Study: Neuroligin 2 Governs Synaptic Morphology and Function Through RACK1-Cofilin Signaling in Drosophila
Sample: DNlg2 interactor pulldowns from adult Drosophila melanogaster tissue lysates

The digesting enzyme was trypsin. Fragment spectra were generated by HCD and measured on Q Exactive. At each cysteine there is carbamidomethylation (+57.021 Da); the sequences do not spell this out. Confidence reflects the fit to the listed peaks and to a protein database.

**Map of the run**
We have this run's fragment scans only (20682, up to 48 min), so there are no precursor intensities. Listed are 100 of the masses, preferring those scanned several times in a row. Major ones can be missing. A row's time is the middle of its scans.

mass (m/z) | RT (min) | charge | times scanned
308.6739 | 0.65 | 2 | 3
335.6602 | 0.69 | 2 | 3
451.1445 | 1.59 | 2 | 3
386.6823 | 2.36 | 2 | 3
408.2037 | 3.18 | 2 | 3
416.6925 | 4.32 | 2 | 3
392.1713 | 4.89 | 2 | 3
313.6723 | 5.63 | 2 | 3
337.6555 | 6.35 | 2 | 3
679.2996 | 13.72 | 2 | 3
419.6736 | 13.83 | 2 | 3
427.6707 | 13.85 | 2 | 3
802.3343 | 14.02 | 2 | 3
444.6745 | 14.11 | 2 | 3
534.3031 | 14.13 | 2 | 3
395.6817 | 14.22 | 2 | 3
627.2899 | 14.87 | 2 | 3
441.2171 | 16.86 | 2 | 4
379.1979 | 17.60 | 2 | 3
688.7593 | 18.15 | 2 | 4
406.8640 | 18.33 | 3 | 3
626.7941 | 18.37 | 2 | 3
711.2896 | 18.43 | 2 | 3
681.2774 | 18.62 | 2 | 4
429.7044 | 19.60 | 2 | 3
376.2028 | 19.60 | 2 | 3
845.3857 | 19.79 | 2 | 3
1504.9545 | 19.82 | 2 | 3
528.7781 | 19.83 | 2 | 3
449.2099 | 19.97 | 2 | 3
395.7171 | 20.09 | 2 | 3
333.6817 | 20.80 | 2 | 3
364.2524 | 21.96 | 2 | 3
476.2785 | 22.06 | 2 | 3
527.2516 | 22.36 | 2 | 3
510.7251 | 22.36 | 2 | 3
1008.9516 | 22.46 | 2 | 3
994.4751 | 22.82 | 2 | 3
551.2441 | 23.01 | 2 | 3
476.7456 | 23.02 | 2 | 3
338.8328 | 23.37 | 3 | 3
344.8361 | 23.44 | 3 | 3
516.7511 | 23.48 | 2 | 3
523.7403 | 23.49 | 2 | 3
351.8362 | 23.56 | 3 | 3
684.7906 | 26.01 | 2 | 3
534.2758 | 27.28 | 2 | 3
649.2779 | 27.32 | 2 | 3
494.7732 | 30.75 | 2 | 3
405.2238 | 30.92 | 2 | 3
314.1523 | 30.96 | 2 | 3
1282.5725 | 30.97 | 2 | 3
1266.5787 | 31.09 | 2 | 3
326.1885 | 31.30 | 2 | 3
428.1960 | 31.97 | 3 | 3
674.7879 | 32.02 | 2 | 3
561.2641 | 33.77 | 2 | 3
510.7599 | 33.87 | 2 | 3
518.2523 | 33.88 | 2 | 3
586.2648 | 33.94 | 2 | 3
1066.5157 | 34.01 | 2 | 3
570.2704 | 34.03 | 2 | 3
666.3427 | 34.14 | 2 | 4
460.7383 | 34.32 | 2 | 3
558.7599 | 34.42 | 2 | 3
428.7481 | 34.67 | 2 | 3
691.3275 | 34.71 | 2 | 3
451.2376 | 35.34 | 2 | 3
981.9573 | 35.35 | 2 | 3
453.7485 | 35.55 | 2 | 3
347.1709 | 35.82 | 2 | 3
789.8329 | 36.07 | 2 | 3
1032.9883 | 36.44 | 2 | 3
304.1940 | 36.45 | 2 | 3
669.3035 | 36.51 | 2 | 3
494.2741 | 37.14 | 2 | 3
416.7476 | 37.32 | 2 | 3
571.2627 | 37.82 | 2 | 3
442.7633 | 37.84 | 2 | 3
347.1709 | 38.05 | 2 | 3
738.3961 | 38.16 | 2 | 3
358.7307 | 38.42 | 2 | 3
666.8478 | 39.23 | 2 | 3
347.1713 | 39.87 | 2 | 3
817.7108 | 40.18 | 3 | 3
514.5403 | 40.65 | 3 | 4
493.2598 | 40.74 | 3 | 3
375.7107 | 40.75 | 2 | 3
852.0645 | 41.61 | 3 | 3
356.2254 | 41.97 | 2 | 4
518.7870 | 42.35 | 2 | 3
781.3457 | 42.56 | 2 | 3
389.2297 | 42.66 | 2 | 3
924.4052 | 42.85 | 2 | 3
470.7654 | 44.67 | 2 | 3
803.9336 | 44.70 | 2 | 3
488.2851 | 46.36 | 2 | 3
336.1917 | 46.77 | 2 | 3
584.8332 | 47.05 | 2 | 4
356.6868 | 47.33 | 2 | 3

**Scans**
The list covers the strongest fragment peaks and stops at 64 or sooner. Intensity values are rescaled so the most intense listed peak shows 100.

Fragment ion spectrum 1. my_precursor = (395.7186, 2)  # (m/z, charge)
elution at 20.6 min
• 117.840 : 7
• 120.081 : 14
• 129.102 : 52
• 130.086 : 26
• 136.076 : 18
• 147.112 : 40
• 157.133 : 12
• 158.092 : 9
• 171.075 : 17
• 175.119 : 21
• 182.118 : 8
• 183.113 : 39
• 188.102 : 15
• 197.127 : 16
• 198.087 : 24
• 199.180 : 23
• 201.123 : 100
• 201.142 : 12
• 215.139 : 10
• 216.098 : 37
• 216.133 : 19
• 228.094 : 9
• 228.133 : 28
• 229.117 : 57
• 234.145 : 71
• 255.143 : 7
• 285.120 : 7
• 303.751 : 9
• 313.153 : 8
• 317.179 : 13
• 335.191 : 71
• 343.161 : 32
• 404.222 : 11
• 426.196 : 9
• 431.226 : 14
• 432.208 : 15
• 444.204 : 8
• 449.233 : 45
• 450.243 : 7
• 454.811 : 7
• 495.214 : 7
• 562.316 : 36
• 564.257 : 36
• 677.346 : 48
Peak assignments:
mz,ion
147.11,y1 +K
234.15,y2 +S
335.19,y3 +T
449.23,y4 +N
562.32,y5 +I
677.35,y6 +D
229.12,b2 +ID
129.10,y1-18
130.09,y1-17
216.13,y2-18
317.18,y3-18
431.23,y4-18
432.21,y4-17
201.12,a2
188.10,int. NT-28
198.09,int. NT-18
216.10,int. NT
228.13,int. IN
343.16,int. DIN
444.20,int. DINT
Likeliest peptide: IDINTSK [0.99]

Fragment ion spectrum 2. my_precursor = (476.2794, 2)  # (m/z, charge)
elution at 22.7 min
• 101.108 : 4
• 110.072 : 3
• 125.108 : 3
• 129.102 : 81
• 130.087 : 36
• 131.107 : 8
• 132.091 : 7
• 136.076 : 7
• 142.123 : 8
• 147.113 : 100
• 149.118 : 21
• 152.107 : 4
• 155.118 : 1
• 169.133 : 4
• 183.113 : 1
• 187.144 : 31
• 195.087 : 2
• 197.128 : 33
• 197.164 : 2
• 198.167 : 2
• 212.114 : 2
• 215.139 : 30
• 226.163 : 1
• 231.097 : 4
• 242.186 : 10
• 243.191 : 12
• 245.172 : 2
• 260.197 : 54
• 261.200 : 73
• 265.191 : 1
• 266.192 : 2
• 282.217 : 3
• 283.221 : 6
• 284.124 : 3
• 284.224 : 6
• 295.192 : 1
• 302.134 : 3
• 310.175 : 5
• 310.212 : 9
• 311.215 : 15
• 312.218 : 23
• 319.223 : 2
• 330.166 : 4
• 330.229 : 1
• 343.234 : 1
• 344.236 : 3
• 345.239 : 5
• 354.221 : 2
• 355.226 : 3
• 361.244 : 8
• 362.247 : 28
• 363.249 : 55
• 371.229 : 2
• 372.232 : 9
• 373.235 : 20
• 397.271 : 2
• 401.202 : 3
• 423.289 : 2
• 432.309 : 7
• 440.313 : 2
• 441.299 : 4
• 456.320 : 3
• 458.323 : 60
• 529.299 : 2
Peak assignments:
mz,ion
147.11,y1 +K
310.18,y2 +Y
529.30,b5
129.10,y1-18
130.09,y1-17
183.11,b2-17
101.11,a1
136.08,immonium Y
Likeliest peptide: KATEVIYK [0.90]

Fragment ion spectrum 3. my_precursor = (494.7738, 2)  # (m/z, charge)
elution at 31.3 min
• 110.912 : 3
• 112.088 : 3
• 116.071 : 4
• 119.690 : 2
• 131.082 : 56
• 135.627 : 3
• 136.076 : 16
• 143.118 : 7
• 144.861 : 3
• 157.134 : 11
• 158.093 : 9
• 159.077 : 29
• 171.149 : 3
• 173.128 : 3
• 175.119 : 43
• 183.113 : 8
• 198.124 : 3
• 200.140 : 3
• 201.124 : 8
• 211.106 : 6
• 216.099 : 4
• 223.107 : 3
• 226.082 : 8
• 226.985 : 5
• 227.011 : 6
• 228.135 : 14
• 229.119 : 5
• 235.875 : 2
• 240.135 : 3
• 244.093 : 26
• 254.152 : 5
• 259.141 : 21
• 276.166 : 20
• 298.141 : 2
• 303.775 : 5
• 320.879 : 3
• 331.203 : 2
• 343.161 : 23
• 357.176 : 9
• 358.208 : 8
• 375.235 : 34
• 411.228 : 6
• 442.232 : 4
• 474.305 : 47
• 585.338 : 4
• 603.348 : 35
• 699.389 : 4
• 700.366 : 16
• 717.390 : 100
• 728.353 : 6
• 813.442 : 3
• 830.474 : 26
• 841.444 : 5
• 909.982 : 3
Peak assignments:
mz,ion
175.12,y1 +R
276.17,y2 +T
375.24,y3 +V
474.31,y4 +V
603.35,y5 +E
717.39,y6 +N
830.47,y7 +I
159.08,b2 +SA
158.09,y1-17
259.14,y2-17
358.21,y3-17
585.34,y5-18
700.37,y6-17
813.44,y7-17
254.15,b3-18
131.08,a2
173.13,int. VT-28
183.11,int. VT-18
200.14,int. IN-28
201.12,int. VT
211.11,int. EV-18
216.10,int. NE-28
226.08,int. NE-18
228.14,int. IN
229.12,int. EV
244.09,int. NE
343.16,int. NEV
357.18,int. INE
442.23,int. NEVV
112.09,immonium R-17
Likeliest peptide: SAINEVVTR [0.99]

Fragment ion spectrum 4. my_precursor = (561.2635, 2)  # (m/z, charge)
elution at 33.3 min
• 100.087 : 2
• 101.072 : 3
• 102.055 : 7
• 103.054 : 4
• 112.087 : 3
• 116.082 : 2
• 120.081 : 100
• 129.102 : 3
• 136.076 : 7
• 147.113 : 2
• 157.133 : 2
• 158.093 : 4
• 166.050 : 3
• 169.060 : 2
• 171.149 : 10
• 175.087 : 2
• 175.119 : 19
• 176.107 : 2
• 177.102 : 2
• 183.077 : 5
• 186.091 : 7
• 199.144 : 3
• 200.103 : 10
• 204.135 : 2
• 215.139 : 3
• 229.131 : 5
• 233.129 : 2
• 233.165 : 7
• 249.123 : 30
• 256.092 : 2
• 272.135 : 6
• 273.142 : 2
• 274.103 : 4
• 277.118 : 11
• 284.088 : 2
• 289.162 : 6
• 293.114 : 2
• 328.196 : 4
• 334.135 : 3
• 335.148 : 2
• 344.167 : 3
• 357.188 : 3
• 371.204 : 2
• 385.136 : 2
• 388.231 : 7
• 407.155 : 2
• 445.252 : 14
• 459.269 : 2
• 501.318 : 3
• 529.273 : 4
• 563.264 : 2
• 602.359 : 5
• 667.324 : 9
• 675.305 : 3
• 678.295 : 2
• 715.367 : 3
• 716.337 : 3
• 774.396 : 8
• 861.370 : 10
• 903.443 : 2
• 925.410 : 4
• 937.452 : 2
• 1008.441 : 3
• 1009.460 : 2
Peak assignments:
mz,ion
175.12,y1 +R
445.25,y4 +QAA
675.31,y6 +DD
861.37,y8 +GE
1008.44,y9 +F
158.09,y1-17
229.13,y2-17
233.17,a2
200.10,int. QA
101.07,immonium Q
102.06,immonium E
112.09,immonium R-17
120.08,immonium F
Likeliest peptide: LFGEDDQAAR [0.99]

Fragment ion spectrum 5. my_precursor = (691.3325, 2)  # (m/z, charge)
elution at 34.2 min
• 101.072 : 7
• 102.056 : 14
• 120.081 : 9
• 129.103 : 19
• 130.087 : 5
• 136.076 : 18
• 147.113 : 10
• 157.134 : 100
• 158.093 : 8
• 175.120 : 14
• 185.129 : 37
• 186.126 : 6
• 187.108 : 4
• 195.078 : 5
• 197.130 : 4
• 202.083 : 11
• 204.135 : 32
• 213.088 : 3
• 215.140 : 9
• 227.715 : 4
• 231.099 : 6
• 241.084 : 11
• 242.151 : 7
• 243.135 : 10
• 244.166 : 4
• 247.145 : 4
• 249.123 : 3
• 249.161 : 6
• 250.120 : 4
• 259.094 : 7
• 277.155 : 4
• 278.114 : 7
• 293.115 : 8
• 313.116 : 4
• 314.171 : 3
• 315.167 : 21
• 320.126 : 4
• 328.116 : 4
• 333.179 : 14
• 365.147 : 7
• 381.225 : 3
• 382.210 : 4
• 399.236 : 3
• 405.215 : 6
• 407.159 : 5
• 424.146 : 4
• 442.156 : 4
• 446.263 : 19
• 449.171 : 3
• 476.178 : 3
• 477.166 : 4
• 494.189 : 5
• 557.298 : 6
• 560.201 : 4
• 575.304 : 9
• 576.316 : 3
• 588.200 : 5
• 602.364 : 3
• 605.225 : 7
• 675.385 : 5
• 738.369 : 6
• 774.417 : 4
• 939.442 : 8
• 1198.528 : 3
Peak assignments:
mz,ion
147.11,y1 +K
204.14,y2 +G
333.18,y3 +E
446.26,y4 +L
575.30,y5 +E
738.37,y6 +Y
939.44,y8 +SN
185.13,b2 +AL
314.17,b3 +E
129.10,y1-18
130.09,y1-17
186.13,y2-18
187.11,y2-17
315.17,y3-18
557.30,y5-18
157.13,a2
202.08,int. SN
215.14,int. LE-28
231.10,int. EE-28
241.08,int. EE-18
243.14,int. LE
250.12,int. NY-28
259.09,int. EE
278.11,int. NY
293.12,int. YE
365.15,int. SNY
407.16,int. NYE
494.19,int. ESNY
102.06,immonium E
136.08,immonium Y
Likeliest peptide: ALEESNYELEGK [0.90]

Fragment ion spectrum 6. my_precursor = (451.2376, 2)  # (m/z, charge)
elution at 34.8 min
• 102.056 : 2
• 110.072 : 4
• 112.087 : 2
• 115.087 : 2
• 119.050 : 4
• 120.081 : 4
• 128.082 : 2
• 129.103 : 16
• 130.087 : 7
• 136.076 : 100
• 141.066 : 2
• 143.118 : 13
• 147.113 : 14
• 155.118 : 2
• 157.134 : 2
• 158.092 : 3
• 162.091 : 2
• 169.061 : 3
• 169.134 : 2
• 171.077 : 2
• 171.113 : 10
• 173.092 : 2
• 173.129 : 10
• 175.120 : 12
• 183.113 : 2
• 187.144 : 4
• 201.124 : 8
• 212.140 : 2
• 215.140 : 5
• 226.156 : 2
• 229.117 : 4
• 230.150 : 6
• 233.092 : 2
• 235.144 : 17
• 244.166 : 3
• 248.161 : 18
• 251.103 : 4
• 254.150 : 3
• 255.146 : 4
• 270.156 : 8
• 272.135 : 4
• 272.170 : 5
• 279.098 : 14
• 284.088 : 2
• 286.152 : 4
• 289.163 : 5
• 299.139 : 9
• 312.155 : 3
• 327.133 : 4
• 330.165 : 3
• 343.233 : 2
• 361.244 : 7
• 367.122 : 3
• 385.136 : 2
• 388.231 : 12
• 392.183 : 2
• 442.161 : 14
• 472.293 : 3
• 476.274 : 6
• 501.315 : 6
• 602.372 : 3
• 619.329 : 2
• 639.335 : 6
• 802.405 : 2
Peak assignments:
mz,ion
147.11,y1 +K
248.16,y2 +T
361.24,y3 +L
476.27,y4 +D
639.34,y5 +Y
802.41,y6 +Y
129.10,y1-18
130.09,y1-17
230.15,y2-18
343.23,y3-18
235.14,a2
187.14,int. LT-28
201.12,int. DL-28
215.14,int. LT
229.12,int. DL
251.10,int. YD-28
279.10,int. YD
299.14,int. YY-28
312.16,int. DLT-18
327.13,int. YY
330.17,int. DLT
392.18,int. YDL
442.16,int. YYD
136.08,immonium Y
Likeliest peptide: VYYDLTK [0.99]

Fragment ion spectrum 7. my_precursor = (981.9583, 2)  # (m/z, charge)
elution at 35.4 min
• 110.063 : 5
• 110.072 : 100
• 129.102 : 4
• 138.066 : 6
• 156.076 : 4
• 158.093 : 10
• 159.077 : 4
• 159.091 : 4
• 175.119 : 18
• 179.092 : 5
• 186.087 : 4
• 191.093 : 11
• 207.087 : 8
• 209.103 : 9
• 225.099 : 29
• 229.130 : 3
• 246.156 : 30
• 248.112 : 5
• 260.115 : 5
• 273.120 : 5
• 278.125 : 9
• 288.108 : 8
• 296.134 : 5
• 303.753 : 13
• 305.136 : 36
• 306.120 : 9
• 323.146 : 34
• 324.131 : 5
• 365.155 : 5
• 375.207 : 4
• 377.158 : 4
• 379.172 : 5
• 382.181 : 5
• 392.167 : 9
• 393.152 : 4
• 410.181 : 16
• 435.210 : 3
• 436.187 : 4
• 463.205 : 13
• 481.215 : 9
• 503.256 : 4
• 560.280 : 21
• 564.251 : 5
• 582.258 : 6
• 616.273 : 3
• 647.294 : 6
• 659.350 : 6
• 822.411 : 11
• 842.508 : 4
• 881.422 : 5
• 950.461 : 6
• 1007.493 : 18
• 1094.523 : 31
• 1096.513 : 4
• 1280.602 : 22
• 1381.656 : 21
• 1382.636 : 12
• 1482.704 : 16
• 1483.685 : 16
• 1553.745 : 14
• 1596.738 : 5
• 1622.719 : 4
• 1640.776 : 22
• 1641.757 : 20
Peak assignments:
mz,ion
175.12,y1 +R
246.16,y2 +A
503.26,y5 +GAE
560.28,y6 +G
659.35,y7 +V
822.41,y8 +Y
950.46,y9 +Q
1007.49,y10 +G
1094.52,y11 +S
1280.60,y12 +W
1381.66,y13 +T
1482.70,y14 +T
1553.75,y15 +A
1640.78,y16 +S
186.09,b2 +NA
323.15,b3 +H
410.18,b4 +S
481.22,b5 +A
582.26,b6 +T
229.13,y2-17
305.14,b3-18
306.12,b3-17
392.17,b4-18
393.15,b4-17
463.21,b5-18
564.25,b6-18
158.09,a2
382.18,a4
159.08,int. SA
207.09,int. HS-18
209.10,int. AH
225.10,int. HS
273.12,int. SGQ
278.13,int. AHS-18
296.13,int. AHS
110.07,immonium H
159.09,immonium W
Likeliest peptide: NAHSATTWSGQYVGGAEAR [0.99]

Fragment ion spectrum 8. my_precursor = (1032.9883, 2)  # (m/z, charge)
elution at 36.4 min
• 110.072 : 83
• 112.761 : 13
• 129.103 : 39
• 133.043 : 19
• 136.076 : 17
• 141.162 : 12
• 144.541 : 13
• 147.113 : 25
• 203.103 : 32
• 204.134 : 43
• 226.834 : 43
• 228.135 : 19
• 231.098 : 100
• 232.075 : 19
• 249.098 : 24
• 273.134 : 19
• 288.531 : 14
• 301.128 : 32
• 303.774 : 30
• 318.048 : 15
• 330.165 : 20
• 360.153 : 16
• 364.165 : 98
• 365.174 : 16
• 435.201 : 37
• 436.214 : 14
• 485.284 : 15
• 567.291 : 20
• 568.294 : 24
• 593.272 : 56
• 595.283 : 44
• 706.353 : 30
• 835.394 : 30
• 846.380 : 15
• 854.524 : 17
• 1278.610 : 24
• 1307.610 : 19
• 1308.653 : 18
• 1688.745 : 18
Peak assignments:
mz,ion
147.11,y1 +K
204.13,y2 +G
364.17,y3 +C
435.20,y4 +A
593.27,y6 +GT
706.35,y7 +L
835.39,y8 +E
231.10,b2 +TE
330.17,b3 +V
595.28,b5 +QH
129.10,y1-18
203.10,a2
567.29,a5
228.14,int. VQ
232.08,int. AC
273.13,int. HY-28
301.13,int. HY
360.15,int. SGTN
110.07,immonium H
133.04,immonium C(cam)
136.08,immonium Y
Likeliest peptide: TEVQHYSGTNIELGTACGK [0.99]

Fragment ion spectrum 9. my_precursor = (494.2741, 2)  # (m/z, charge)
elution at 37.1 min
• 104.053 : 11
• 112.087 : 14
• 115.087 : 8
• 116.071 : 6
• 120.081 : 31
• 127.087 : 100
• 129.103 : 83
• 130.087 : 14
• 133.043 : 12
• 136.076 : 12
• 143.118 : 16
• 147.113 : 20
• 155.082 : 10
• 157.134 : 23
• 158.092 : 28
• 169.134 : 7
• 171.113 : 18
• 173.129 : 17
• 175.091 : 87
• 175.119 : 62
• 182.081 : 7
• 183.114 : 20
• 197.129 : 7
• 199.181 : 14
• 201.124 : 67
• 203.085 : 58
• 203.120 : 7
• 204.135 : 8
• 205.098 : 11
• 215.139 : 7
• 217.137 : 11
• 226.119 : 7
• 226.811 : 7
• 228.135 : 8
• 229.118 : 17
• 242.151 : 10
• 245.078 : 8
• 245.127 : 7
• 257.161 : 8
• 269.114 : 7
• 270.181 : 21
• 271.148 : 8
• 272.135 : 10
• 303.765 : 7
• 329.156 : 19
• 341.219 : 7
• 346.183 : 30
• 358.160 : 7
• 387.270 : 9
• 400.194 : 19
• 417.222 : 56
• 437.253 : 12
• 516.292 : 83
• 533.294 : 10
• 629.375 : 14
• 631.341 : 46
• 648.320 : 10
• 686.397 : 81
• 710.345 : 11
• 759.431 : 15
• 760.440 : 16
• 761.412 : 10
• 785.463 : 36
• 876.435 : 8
Peak assignments:
mz,ion
175.12,y1 +R
346.18,y4 +GGG
417.22,y5 +A
516.29,y6 +V
629.38,y7 +I
686.40,y8 +G
785.46,y9 +V
203.09,b2 +AM
158.09,y1-17
272.14,y3-17
329.16,y4-17
400.19,y5-17
175.09,a2
143.12,int. GI-28
171.11,int. GI
228.14,int. VAG
270.18,int. VGI
341.22,int. GIVA
104.05,immonium M
112.09,immonium R-17
Likeliest peptide: AMVGIVAGGGR [0.99]

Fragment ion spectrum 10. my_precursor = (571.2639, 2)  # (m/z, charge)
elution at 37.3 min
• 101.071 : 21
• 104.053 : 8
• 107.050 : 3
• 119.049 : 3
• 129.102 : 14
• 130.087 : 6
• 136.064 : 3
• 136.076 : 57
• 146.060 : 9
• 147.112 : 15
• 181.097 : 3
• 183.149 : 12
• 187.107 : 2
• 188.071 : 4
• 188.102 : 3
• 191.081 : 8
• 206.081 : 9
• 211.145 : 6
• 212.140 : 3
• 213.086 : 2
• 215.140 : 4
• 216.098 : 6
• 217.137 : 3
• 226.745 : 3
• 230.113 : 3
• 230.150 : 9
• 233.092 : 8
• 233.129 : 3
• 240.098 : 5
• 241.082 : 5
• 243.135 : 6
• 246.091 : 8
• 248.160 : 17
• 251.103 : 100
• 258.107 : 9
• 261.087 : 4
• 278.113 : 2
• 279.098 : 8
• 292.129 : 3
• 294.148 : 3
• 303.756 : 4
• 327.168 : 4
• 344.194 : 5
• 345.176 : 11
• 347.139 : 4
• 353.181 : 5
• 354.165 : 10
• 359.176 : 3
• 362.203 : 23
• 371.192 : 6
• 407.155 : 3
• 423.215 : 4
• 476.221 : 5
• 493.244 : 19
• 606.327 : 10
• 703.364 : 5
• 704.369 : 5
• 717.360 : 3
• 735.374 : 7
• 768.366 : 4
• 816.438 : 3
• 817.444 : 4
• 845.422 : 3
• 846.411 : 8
Peak assignments:
mz,ion
147.11,y1 +K
248.16,y2 +T
362.20,y3 +N
493.24,y4 +M
606.33,y5 +L
735.37,y6 +E
279.10,b2 +DY
407.16,b3 +Q
129.10,y1-18
130.09,y1-17
230.15,y2-18
344.19,y3-18
345.18,y3-17
476.22,y4-17
717.36,y6-18
845.42,y7-18
423.22,y7-18^2
261.09,b2-18
251.10,a2
188.10,int. NT-28
215.14,int. EL-28
216.10,int. NT
230.11,int. QE-28
240.10,int. QE-18
243.14,int. EL
246.09,int. MN
258.11,int. QE
292.13,int. YQ
347.14,int. MNT
353.18,int. QEL-18
359.18,int. LMN
371.19,int. QEL
101.07,immonium Q
104.05,immonium M
136.08,immonium Y
Likeliest peptide: DYQELMNTK [0.99]

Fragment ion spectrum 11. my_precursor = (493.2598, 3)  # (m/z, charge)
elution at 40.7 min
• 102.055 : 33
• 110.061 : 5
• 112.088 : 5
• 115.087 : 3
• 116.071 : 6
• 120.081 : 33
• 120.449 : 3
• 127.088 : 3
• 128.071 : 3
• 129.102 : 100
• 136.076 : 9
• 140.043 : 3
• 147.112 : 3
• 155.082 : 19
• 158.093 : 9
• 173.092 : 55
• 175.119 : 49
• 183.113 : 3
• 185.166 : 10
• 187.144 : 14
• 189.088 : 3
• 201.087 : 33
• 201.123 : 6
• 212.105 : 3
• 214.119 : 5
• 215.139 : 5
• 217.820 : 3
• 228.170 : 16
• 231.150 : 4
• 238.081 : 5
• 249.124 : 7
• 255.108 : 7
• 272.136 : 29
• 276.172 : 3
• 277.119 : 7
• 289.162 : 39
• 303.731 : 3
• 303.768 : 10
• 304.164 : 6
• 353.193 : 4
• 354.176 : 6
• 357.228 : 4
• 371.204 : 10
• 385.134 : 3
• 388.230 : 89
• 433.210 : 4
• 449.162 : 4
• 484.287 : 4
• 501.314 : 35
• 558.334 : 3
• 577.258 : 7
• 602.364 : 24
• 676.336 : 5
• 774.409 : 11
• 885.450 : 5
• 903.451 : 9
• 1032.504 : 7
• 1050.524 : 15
Peak assignments:
mz,ion
175.12,y1 +R
289.16,y2 +N
388.23,y3 +V
501.31,y4 +L
602.36,y5 +T
774.41,y7 +GD
903.45,y8 +E
1050.52,y9 +F
201.09,b2 +AE
158.09,y1-17
272.14,y2-17
371.20,y3-17
484.29,y4-17
885.45,y8-18
1032.50,y9-18
173.09,a2
187.14,int. TL-28
214.12,int. VN
215.14,int. TL
228.17,int. VK
249.12,int. FE-28
276.17,int. KF
277.12,int. FE
102.06,immonium E
112.09,immonium R-17
120.08,immonium F
Likeliest peptide: AEVKFEGDTLVNR [0.99]

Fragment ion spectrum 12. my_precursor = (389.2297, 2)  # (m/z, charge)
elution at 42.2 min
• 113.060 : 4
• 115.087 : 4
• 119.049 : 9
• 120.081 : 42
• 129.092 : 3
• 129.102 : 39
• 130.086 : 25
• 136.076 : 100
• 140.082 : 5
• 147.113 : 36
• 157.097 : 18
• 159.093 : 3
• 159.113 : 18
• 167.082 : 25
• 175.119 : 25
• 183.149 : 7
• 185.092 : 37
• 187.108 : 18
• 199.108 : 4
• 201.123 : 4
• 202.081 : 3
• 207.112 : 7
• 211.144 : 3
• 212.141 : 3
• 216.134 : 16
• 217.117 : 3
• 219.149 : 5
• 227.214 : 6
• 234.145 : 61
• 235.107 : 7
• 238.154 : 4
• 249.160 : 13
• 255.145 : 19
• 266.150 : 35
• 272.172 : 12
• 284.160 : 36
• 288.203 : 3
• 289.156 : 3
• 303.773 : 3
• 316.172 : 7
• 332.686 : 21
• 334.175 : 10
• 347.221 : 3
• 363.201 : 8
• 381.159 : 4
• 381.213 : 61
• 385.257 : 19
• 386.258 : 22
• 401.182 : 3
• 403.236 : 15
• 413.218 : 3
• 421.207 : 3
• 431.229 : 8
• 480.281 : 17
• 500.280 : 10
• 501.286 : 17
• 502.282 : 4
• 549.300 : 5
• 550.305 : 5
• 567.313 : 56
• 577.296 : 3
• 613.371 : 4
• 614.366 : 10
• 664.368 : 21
Peak assignments:
mz,ion
147.11,y1 +K
234.15,y2 +S
381.21,y3 +F
480.28,y4 +V
567.31,y5 +S
284.16,y5^2
664.37,y6 +P
332.69,y6^2
211.14,b2 +IP
129.10,y1-18
130.09,y1-17
216.13,y2-18
217.12,y2-17
363.20,y3-18
549.30,y5-18
183.15,a2
157.10,int. PS-28
159.11,int. SV-28
167.08,int. PS-18
185.09,int. PS
187.11,int. SV
207.11,int. FS-28
235.11,int. FS
334.18,int. SVF
421.21,int. SVFS
431.23,int. PSVF
120.08,immonium F
Likeliest peptide: IPSVFSK [0.99]

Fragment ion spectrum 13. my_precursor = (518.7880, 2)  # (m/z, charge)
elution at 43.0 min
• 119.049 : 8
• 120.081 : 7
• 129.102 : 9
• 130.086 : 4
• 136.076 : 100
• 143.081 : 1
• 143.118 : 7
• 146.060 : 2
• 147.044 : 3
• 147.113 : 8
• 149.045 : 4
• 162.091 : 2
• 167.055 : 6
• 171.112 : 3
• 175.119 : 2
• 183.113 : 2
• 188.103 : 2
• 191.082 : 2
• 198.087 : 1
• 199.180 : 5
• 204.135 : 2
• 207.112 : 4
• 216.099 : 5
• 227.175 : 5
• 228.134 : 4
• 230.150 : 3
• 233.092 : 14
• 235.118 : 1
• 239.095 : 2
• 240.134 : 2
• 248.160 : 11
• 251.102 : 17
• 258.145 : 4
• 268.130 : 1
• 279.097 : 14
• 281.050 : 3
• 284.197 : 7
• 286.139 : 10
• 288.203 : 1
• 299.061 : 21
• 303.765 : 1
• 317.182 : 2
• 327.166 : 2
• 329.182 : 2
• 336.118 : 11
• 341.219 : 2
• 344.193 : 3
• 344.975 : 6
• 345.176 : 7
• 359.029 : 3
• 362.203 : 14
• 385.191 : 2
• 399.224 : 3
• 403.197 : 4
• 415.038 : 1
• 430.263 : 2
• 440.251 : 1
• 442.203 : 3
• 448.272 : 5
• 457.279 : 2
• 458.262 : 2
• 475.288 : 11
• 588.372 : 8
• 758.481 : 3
Peak assignments:
mz,ion
147.11,y1 +K
248.16,y2 +T
362.20,y3 +N
475.29,y4 +L
588.37,y5 +I
758.48,y7 +GI
279.10,b2 +YD
336.12,b3 +G
129.10,y1-18
130.09,y1-17
230.15,y2-18
344.19,y3-18
345.18,y3-17
457.28,y4-18
458.26,y4-17
251.10,a2
143.12,int. GI-28
171.11,int. GI
188.10,int. NT-28
198.09,int. NT-18
199.18,int. II-28
216.10,int. NT
227.18,int. II
228.13,int. LN
284.20,int. GII
286.14,int. DGI
329.18,int. LNT
341.22,int. ILN
399.22,int. DGII
136.08,immonium Y
Likeliest peptide: YDGIILNTK [0.99]

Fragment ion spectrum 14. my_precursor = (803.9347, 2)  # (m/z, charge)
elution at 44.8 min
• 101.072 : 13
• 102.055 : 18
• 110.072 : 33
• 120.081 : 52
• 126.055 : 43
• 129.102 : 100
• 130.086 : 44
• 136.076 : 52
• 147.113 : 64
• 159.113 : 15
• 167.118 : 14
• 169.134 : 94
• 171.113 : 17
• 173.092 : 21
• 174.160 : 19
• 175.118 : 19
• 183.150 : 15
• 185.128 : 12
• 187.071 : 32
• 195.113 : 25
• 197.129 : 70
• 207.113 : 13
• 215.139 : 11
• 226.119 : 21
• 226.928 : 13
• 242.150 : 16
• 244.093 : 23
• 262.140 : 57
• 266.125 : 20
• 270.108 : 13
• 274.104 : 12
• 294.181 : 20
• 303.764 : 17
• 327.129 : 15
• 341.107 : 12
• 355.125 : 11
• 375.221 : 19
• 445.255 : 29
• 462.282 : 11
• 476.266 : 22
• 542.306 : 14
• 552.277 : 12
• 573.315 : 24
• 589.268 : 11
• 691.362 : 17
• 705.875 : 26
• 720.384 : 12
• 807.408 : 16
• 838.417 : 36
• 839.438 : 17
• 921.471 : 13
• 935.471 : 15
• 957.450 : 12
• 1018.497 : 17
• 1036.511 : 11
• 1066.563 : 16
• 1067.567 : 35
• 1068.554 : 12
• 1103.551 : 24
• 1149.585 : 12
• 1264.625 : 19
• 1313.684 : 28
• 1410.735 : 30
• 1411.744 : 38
Peak assignments:
mz,ion
147.11,y1 +K
262.14,y2 +D
375.22,y3 +L
476.27,y4 +T
691.36,y6 +SQ
1103.55,y9 +HQF
552.28,y9^2
1313.68,y11 +PI
1410.74,y12 +P
705.88,y12^2
197.13,b2 +VP
294.18,b3 +P
129.10,y1-18
130.09,y1-17
169.13,a2
167.12,int. PP-28
195.11,int. PP
215.14,int. TL
266.13,int. HQ
445.26,int. PPIH
542.31,int. PPPIH
573.32,int. PPIHQ
720.38,int. PPIHQF
101.07,immonium Q
110.07,immonium H
120.08,immonium F
1411.74,y12 13C
Likeliest peptide: VPPPIHQFSQTLDK [0.99]

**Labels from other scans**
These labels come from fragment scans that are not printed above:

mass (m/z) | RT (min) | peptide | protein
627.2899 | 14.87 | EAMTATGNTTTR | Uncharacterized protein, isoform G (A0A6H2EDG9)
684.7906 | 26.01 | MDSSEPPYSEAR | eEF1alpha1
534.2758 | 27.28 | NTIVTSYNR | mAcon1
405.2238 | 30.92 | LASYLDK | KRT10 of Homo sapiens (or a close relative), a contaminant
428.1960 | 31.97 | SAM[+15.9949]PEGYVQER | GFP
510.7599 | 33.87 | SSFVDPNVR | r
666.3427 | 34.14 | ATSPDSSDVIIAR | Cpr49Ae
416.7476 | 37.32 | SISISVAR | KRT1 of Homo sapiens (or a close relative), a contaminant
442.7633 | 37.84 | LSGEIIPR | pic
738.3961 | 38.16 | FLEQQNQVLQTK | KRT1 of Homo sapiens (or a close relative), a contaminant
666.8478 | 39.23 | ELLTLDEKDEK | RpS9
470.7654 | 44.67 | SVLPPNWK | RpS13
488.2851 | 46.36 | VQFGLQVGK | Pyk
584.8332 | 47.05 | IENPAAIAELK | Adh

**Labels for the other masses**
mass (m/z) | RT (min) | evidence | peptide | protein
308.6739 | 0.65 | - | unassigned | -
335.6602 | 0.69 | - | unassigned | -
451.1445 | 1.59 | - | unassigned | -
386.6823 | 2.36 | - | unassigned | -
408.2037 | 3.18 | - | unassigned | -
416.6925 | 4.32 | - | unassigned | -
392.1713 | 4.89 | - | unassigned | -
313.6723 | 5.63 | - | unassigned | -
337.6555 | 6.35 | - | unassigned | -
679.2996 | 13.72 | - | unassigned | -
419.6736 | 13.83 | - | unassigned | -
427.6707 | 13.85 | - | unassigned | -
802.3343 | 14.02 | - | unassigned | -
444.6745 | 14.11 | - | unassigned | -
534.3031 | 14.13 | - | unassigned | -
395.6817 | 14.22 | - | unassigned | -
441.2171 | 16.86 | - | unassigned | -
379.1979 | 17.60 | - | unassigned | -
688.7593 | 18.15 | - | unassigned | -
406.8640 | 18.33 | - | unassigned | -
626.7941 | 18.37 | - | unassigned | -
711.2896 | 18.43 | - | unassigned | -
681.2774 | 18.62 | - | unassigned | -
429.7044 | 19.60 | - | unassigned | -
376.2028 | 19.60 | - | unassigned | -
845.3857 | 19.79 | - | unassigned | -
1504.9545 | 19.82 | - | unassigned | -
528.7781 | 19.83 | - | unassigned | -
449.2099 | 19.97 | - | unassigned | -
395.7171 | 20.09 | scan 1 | IDINTSK | SdhB
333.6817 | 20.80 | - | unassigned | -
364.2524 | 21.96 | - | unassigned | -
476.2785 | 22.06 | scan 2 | KATEVIYK | sesB
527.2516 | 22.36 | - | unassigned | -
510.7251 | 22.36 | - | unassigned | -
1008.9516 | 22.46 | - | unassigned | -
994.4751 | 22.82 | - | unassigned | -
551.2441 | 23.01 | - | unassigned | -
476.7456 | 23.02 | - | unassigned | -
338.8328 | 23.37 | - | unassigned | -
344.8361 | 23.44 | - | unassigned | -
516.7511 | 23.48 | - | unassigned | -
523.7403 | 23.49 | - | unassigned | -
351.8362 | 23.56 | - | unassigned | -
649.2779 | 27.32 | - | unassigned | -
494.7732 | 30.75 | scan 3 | SAINEVVTR | RpL31
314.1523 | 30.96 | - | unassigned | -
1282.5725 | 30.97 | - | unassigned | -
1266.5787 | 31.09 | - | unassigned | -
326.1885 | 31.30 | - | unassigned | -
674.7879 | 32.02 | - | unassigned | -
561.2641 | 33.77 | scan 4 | LFGEDDQAAR | Naxd
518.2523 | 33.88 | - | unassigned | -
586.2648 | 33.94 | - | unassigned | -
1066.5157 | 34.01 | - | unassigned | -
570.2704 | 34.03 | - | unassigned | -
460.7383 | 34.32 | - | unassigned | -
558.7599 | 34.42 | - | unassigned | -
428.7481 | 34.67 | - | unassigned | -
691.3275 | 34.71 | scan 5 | ALEESNYELEGK | KRT10 of Homo sapiens (or a close relative), a contaminant
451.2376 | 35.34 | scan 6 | VYYDLTK | Ogdh1
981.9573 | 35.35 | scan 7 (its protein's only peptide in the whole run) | NAHSATTWSGQYVGGAEAR | Streptavidin (P22629) of Streptomyces avidinii, a contaminant (rests on one peptide)
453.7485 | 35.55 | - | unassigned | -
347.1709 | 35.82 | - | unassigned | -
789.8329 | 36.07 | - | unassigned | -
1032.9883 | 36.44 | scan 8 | TEVQHYSGTNIELGTACGK | Large ribosomal subunit protein eL30 (B5RIJ9)
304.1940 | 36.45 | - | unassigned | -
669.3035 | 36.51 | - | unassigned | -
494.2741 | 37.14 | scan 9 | AMVGIVAGGGR | RpL8
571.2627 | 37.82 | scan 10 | DYQELMNTK | KRT1 of Homo sapiens (or a close relative), a contaminant
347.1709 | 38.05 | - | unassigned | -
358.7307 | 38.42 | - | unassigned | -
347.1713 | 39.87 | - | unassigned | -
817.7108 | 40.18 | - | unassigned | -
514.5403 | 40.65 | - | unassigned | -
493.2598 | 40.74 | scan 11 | AEVKFEGDTLVNR | GFP
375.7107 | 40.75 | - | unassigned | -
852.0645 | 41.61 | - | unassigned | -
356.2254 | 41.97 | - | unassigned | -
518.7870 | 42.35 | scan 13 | YDGIILNTK | RpL11
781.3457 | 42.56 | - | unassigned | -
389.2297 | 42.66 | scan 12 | IPSVFSK | RpS9
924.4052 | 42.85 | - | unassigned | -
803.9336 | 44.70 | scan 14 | VPPPIHQFSQTLDK | RpL7A
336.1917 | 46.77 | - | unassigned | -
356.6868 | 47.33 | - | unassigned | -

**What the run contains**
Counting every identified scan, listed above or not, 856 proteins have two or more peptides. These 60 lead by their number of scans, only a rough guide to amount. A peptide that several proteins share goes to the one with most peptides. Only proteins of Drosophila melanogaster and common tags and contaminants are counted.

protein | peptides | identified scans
Green fluorescent protein (GFP, P42212, Aequorea victoria) | 22 | 207
Keratin, type II cytoskeletal 1 (KRT1, P04264, Homo sapiens), a common contaminant | 37 | 133
Apolipophorins (apolpp, Q9V496) | 80 | 110
Bent, isoform F (bt, D1YSG0) | 82 | 88
Myosin heavy chain, muscle (Mhc, P05661) | 58 | 75
Keratin, type I cytoskeletal 9 (KRT9, P35527, Homo sapiens), a common contaminant | 22 | 57
Protein Obscurin (Obsc, A8DYP0) | 43 | 56
ATP synthase subunit beta, mitochondrial (ATPsynbeta, Q05825) | 13 | 51
Fatty acid synthase (FASN1, B7Z001) | 42 | 50
ATP synthase subunit alpha, mitochondrial (blw, P35381) | 28 | 50
Keratin, type I cytoskeletal 10 (KRT10, P13645, Homo sapiens), a common contaminant | 25 | 47
Spectrin alpha chain (alpha-Spec, P13395) | 37 | 46
Keratin, type I cytoskeletal 16 (KRT16, P08779, Homo sapiens), a common contaminant | 21 | 46
Aconitate hydratase, mitochondrial (mAcon1, Q9VIE8) | 29 | 44
Titin (sls, Q9I7U4) | 37 | 40
Karst, isoform E (kst, A8JNJ6) | 34 | 39
Keratin, type II cytoskeletal 5 (KRT5, P13647, Homo sapiens), a common contaminant | 26 | 36
Glycogen phosphorylase (Glyp, Q9XTL9) | 25 | 36
Heat shock protein 83 (Hsp83, P02828) | 23 | 35
Keratin, type II cytoskeletal 6A (KRT6A, P02538, Homo sapiens), a common contaminant | 20 | 34
Tubulin beta-1 chain (betaTub56D, Q24560) | 12 | 34
Trypsin (P00761, Sus scrofa), a common contaminant | 6 | 34
ADP,ATP carrier protein (sesB, Q26365) | 16 | 33
Pyruvate carboxylase (Pcb, Q0E9E2) | 21 | 32
Calcium-transporting ATPase sarcoplasmic/endoplasmic reticulum type (SERCA, P22700) | 18 | 32
Endoribonuclease Dcr-2 (Dcr-2, A1ZAW0) | 28 | 31
Eukaryotic translation elongation factor 2 (eEF2, P13060) | 24 | 31
2-oxoglutarate dehydrogenase, mitochondrial (Ogdh1, A8JNU6) | 20 | 31
Small ribosomal subunit protein uS3 (RpS3, Q06559) | 14 | 31
ATP-dependent 6-phosphofructokinase (Pfk, P52034) | 16 | 29
Stretchin-Mlck, isoform R (Strn-Mlck, A1ZA73) | 26 | 28
Pyruvate dehydrogenase E1 component subunit alpha (Pdha1, Q7KVX1) | 12 | 27
Large ribosomal subunit protein P2 (RpLP2, P05389) | 7 | 27
Papilin (Ppn, Q868Z9) | 22 | 26
Glycogen debranching enzyme (CG9485-RB, C7LAB1) | 22 | 26
Heat shock 70 kDa protein cognate 4 (Hsc70-4, P11147) | 16 | 26
Heat shock 70 kDa protein cognate 5 (Hsc70-5, P29845) | 19 | 25
transketolase (Tkt, Q9VHN7) | 16 | 25
Keratin, type I cytoskeletal 14 (KRT14, P02533, Homo sapiens), a common contaminant | 12 | 25
Acetyl-CoA carboxylase, isoform A (Acc, A1Z784) | 21 | 24
Heat shock protein 60A (Hsp60A, O02649) | 19 | 24
dihydrolipoyllysine-residue acetyltransferase (Dlat, Q9VM14) | 16 | 24
Leucine-rich PPR motif-containing protein, mitochondrial (bsf, Q9VJ86) | 20 | 23
Enolase (Eno, P15007) | 13 | 23
Dynein heavy chain, cytoplasmic (Dhc64C, P37276) | 21 | 22
Large ribosomal subunit protein eL22 (RpL22, P50887) | 16 | 22
Pyruvate kinase (Pyk, O62619) | 12 | 22
Catalase (Cat, P17336) | 12 | 22
Glyceraldehyde-3-phosphate dehydrogenase 1 (Gapdh1, P07486) | 12 | 22
AT02348p (UQCR-C2, Q9VV75) | 11 | 22
Hornerin (HRNR, Q86YZ3, Homo sapiens), a common contaminant | 16 | 21
Vitellogenin-3 (Yp3, P06607) | 15 | 21
Elongation factor 1-alpha 1 (eEF1alpha1, P08736) | 13 | 21
Arginine kinase 1 (Argk1, P48610) | 12 | 21
Large ribosomal subunit protein uL2 (RpL8, Q9V3G1) | 12 | 21
Large ribosomal subunit protein eL20 (RpL18A, P41093) | 9 | 21
Staphylococcal nuclease domain-containing protein 1 (Tudor-SN, Q9W0S7) | 19 | 20
26S proteasome non-ATPase regulatory subunit 1 (Rpn2, Q9V3P6) | 18 | 20
Keratin, type II cytoskeletal 2 epidermal (KRT2, P35908, Homo sapiens), a common contaminant | 16 | 20
Large ribosomal subunit protein uL3 (RpL3, O16797) | 14 | 20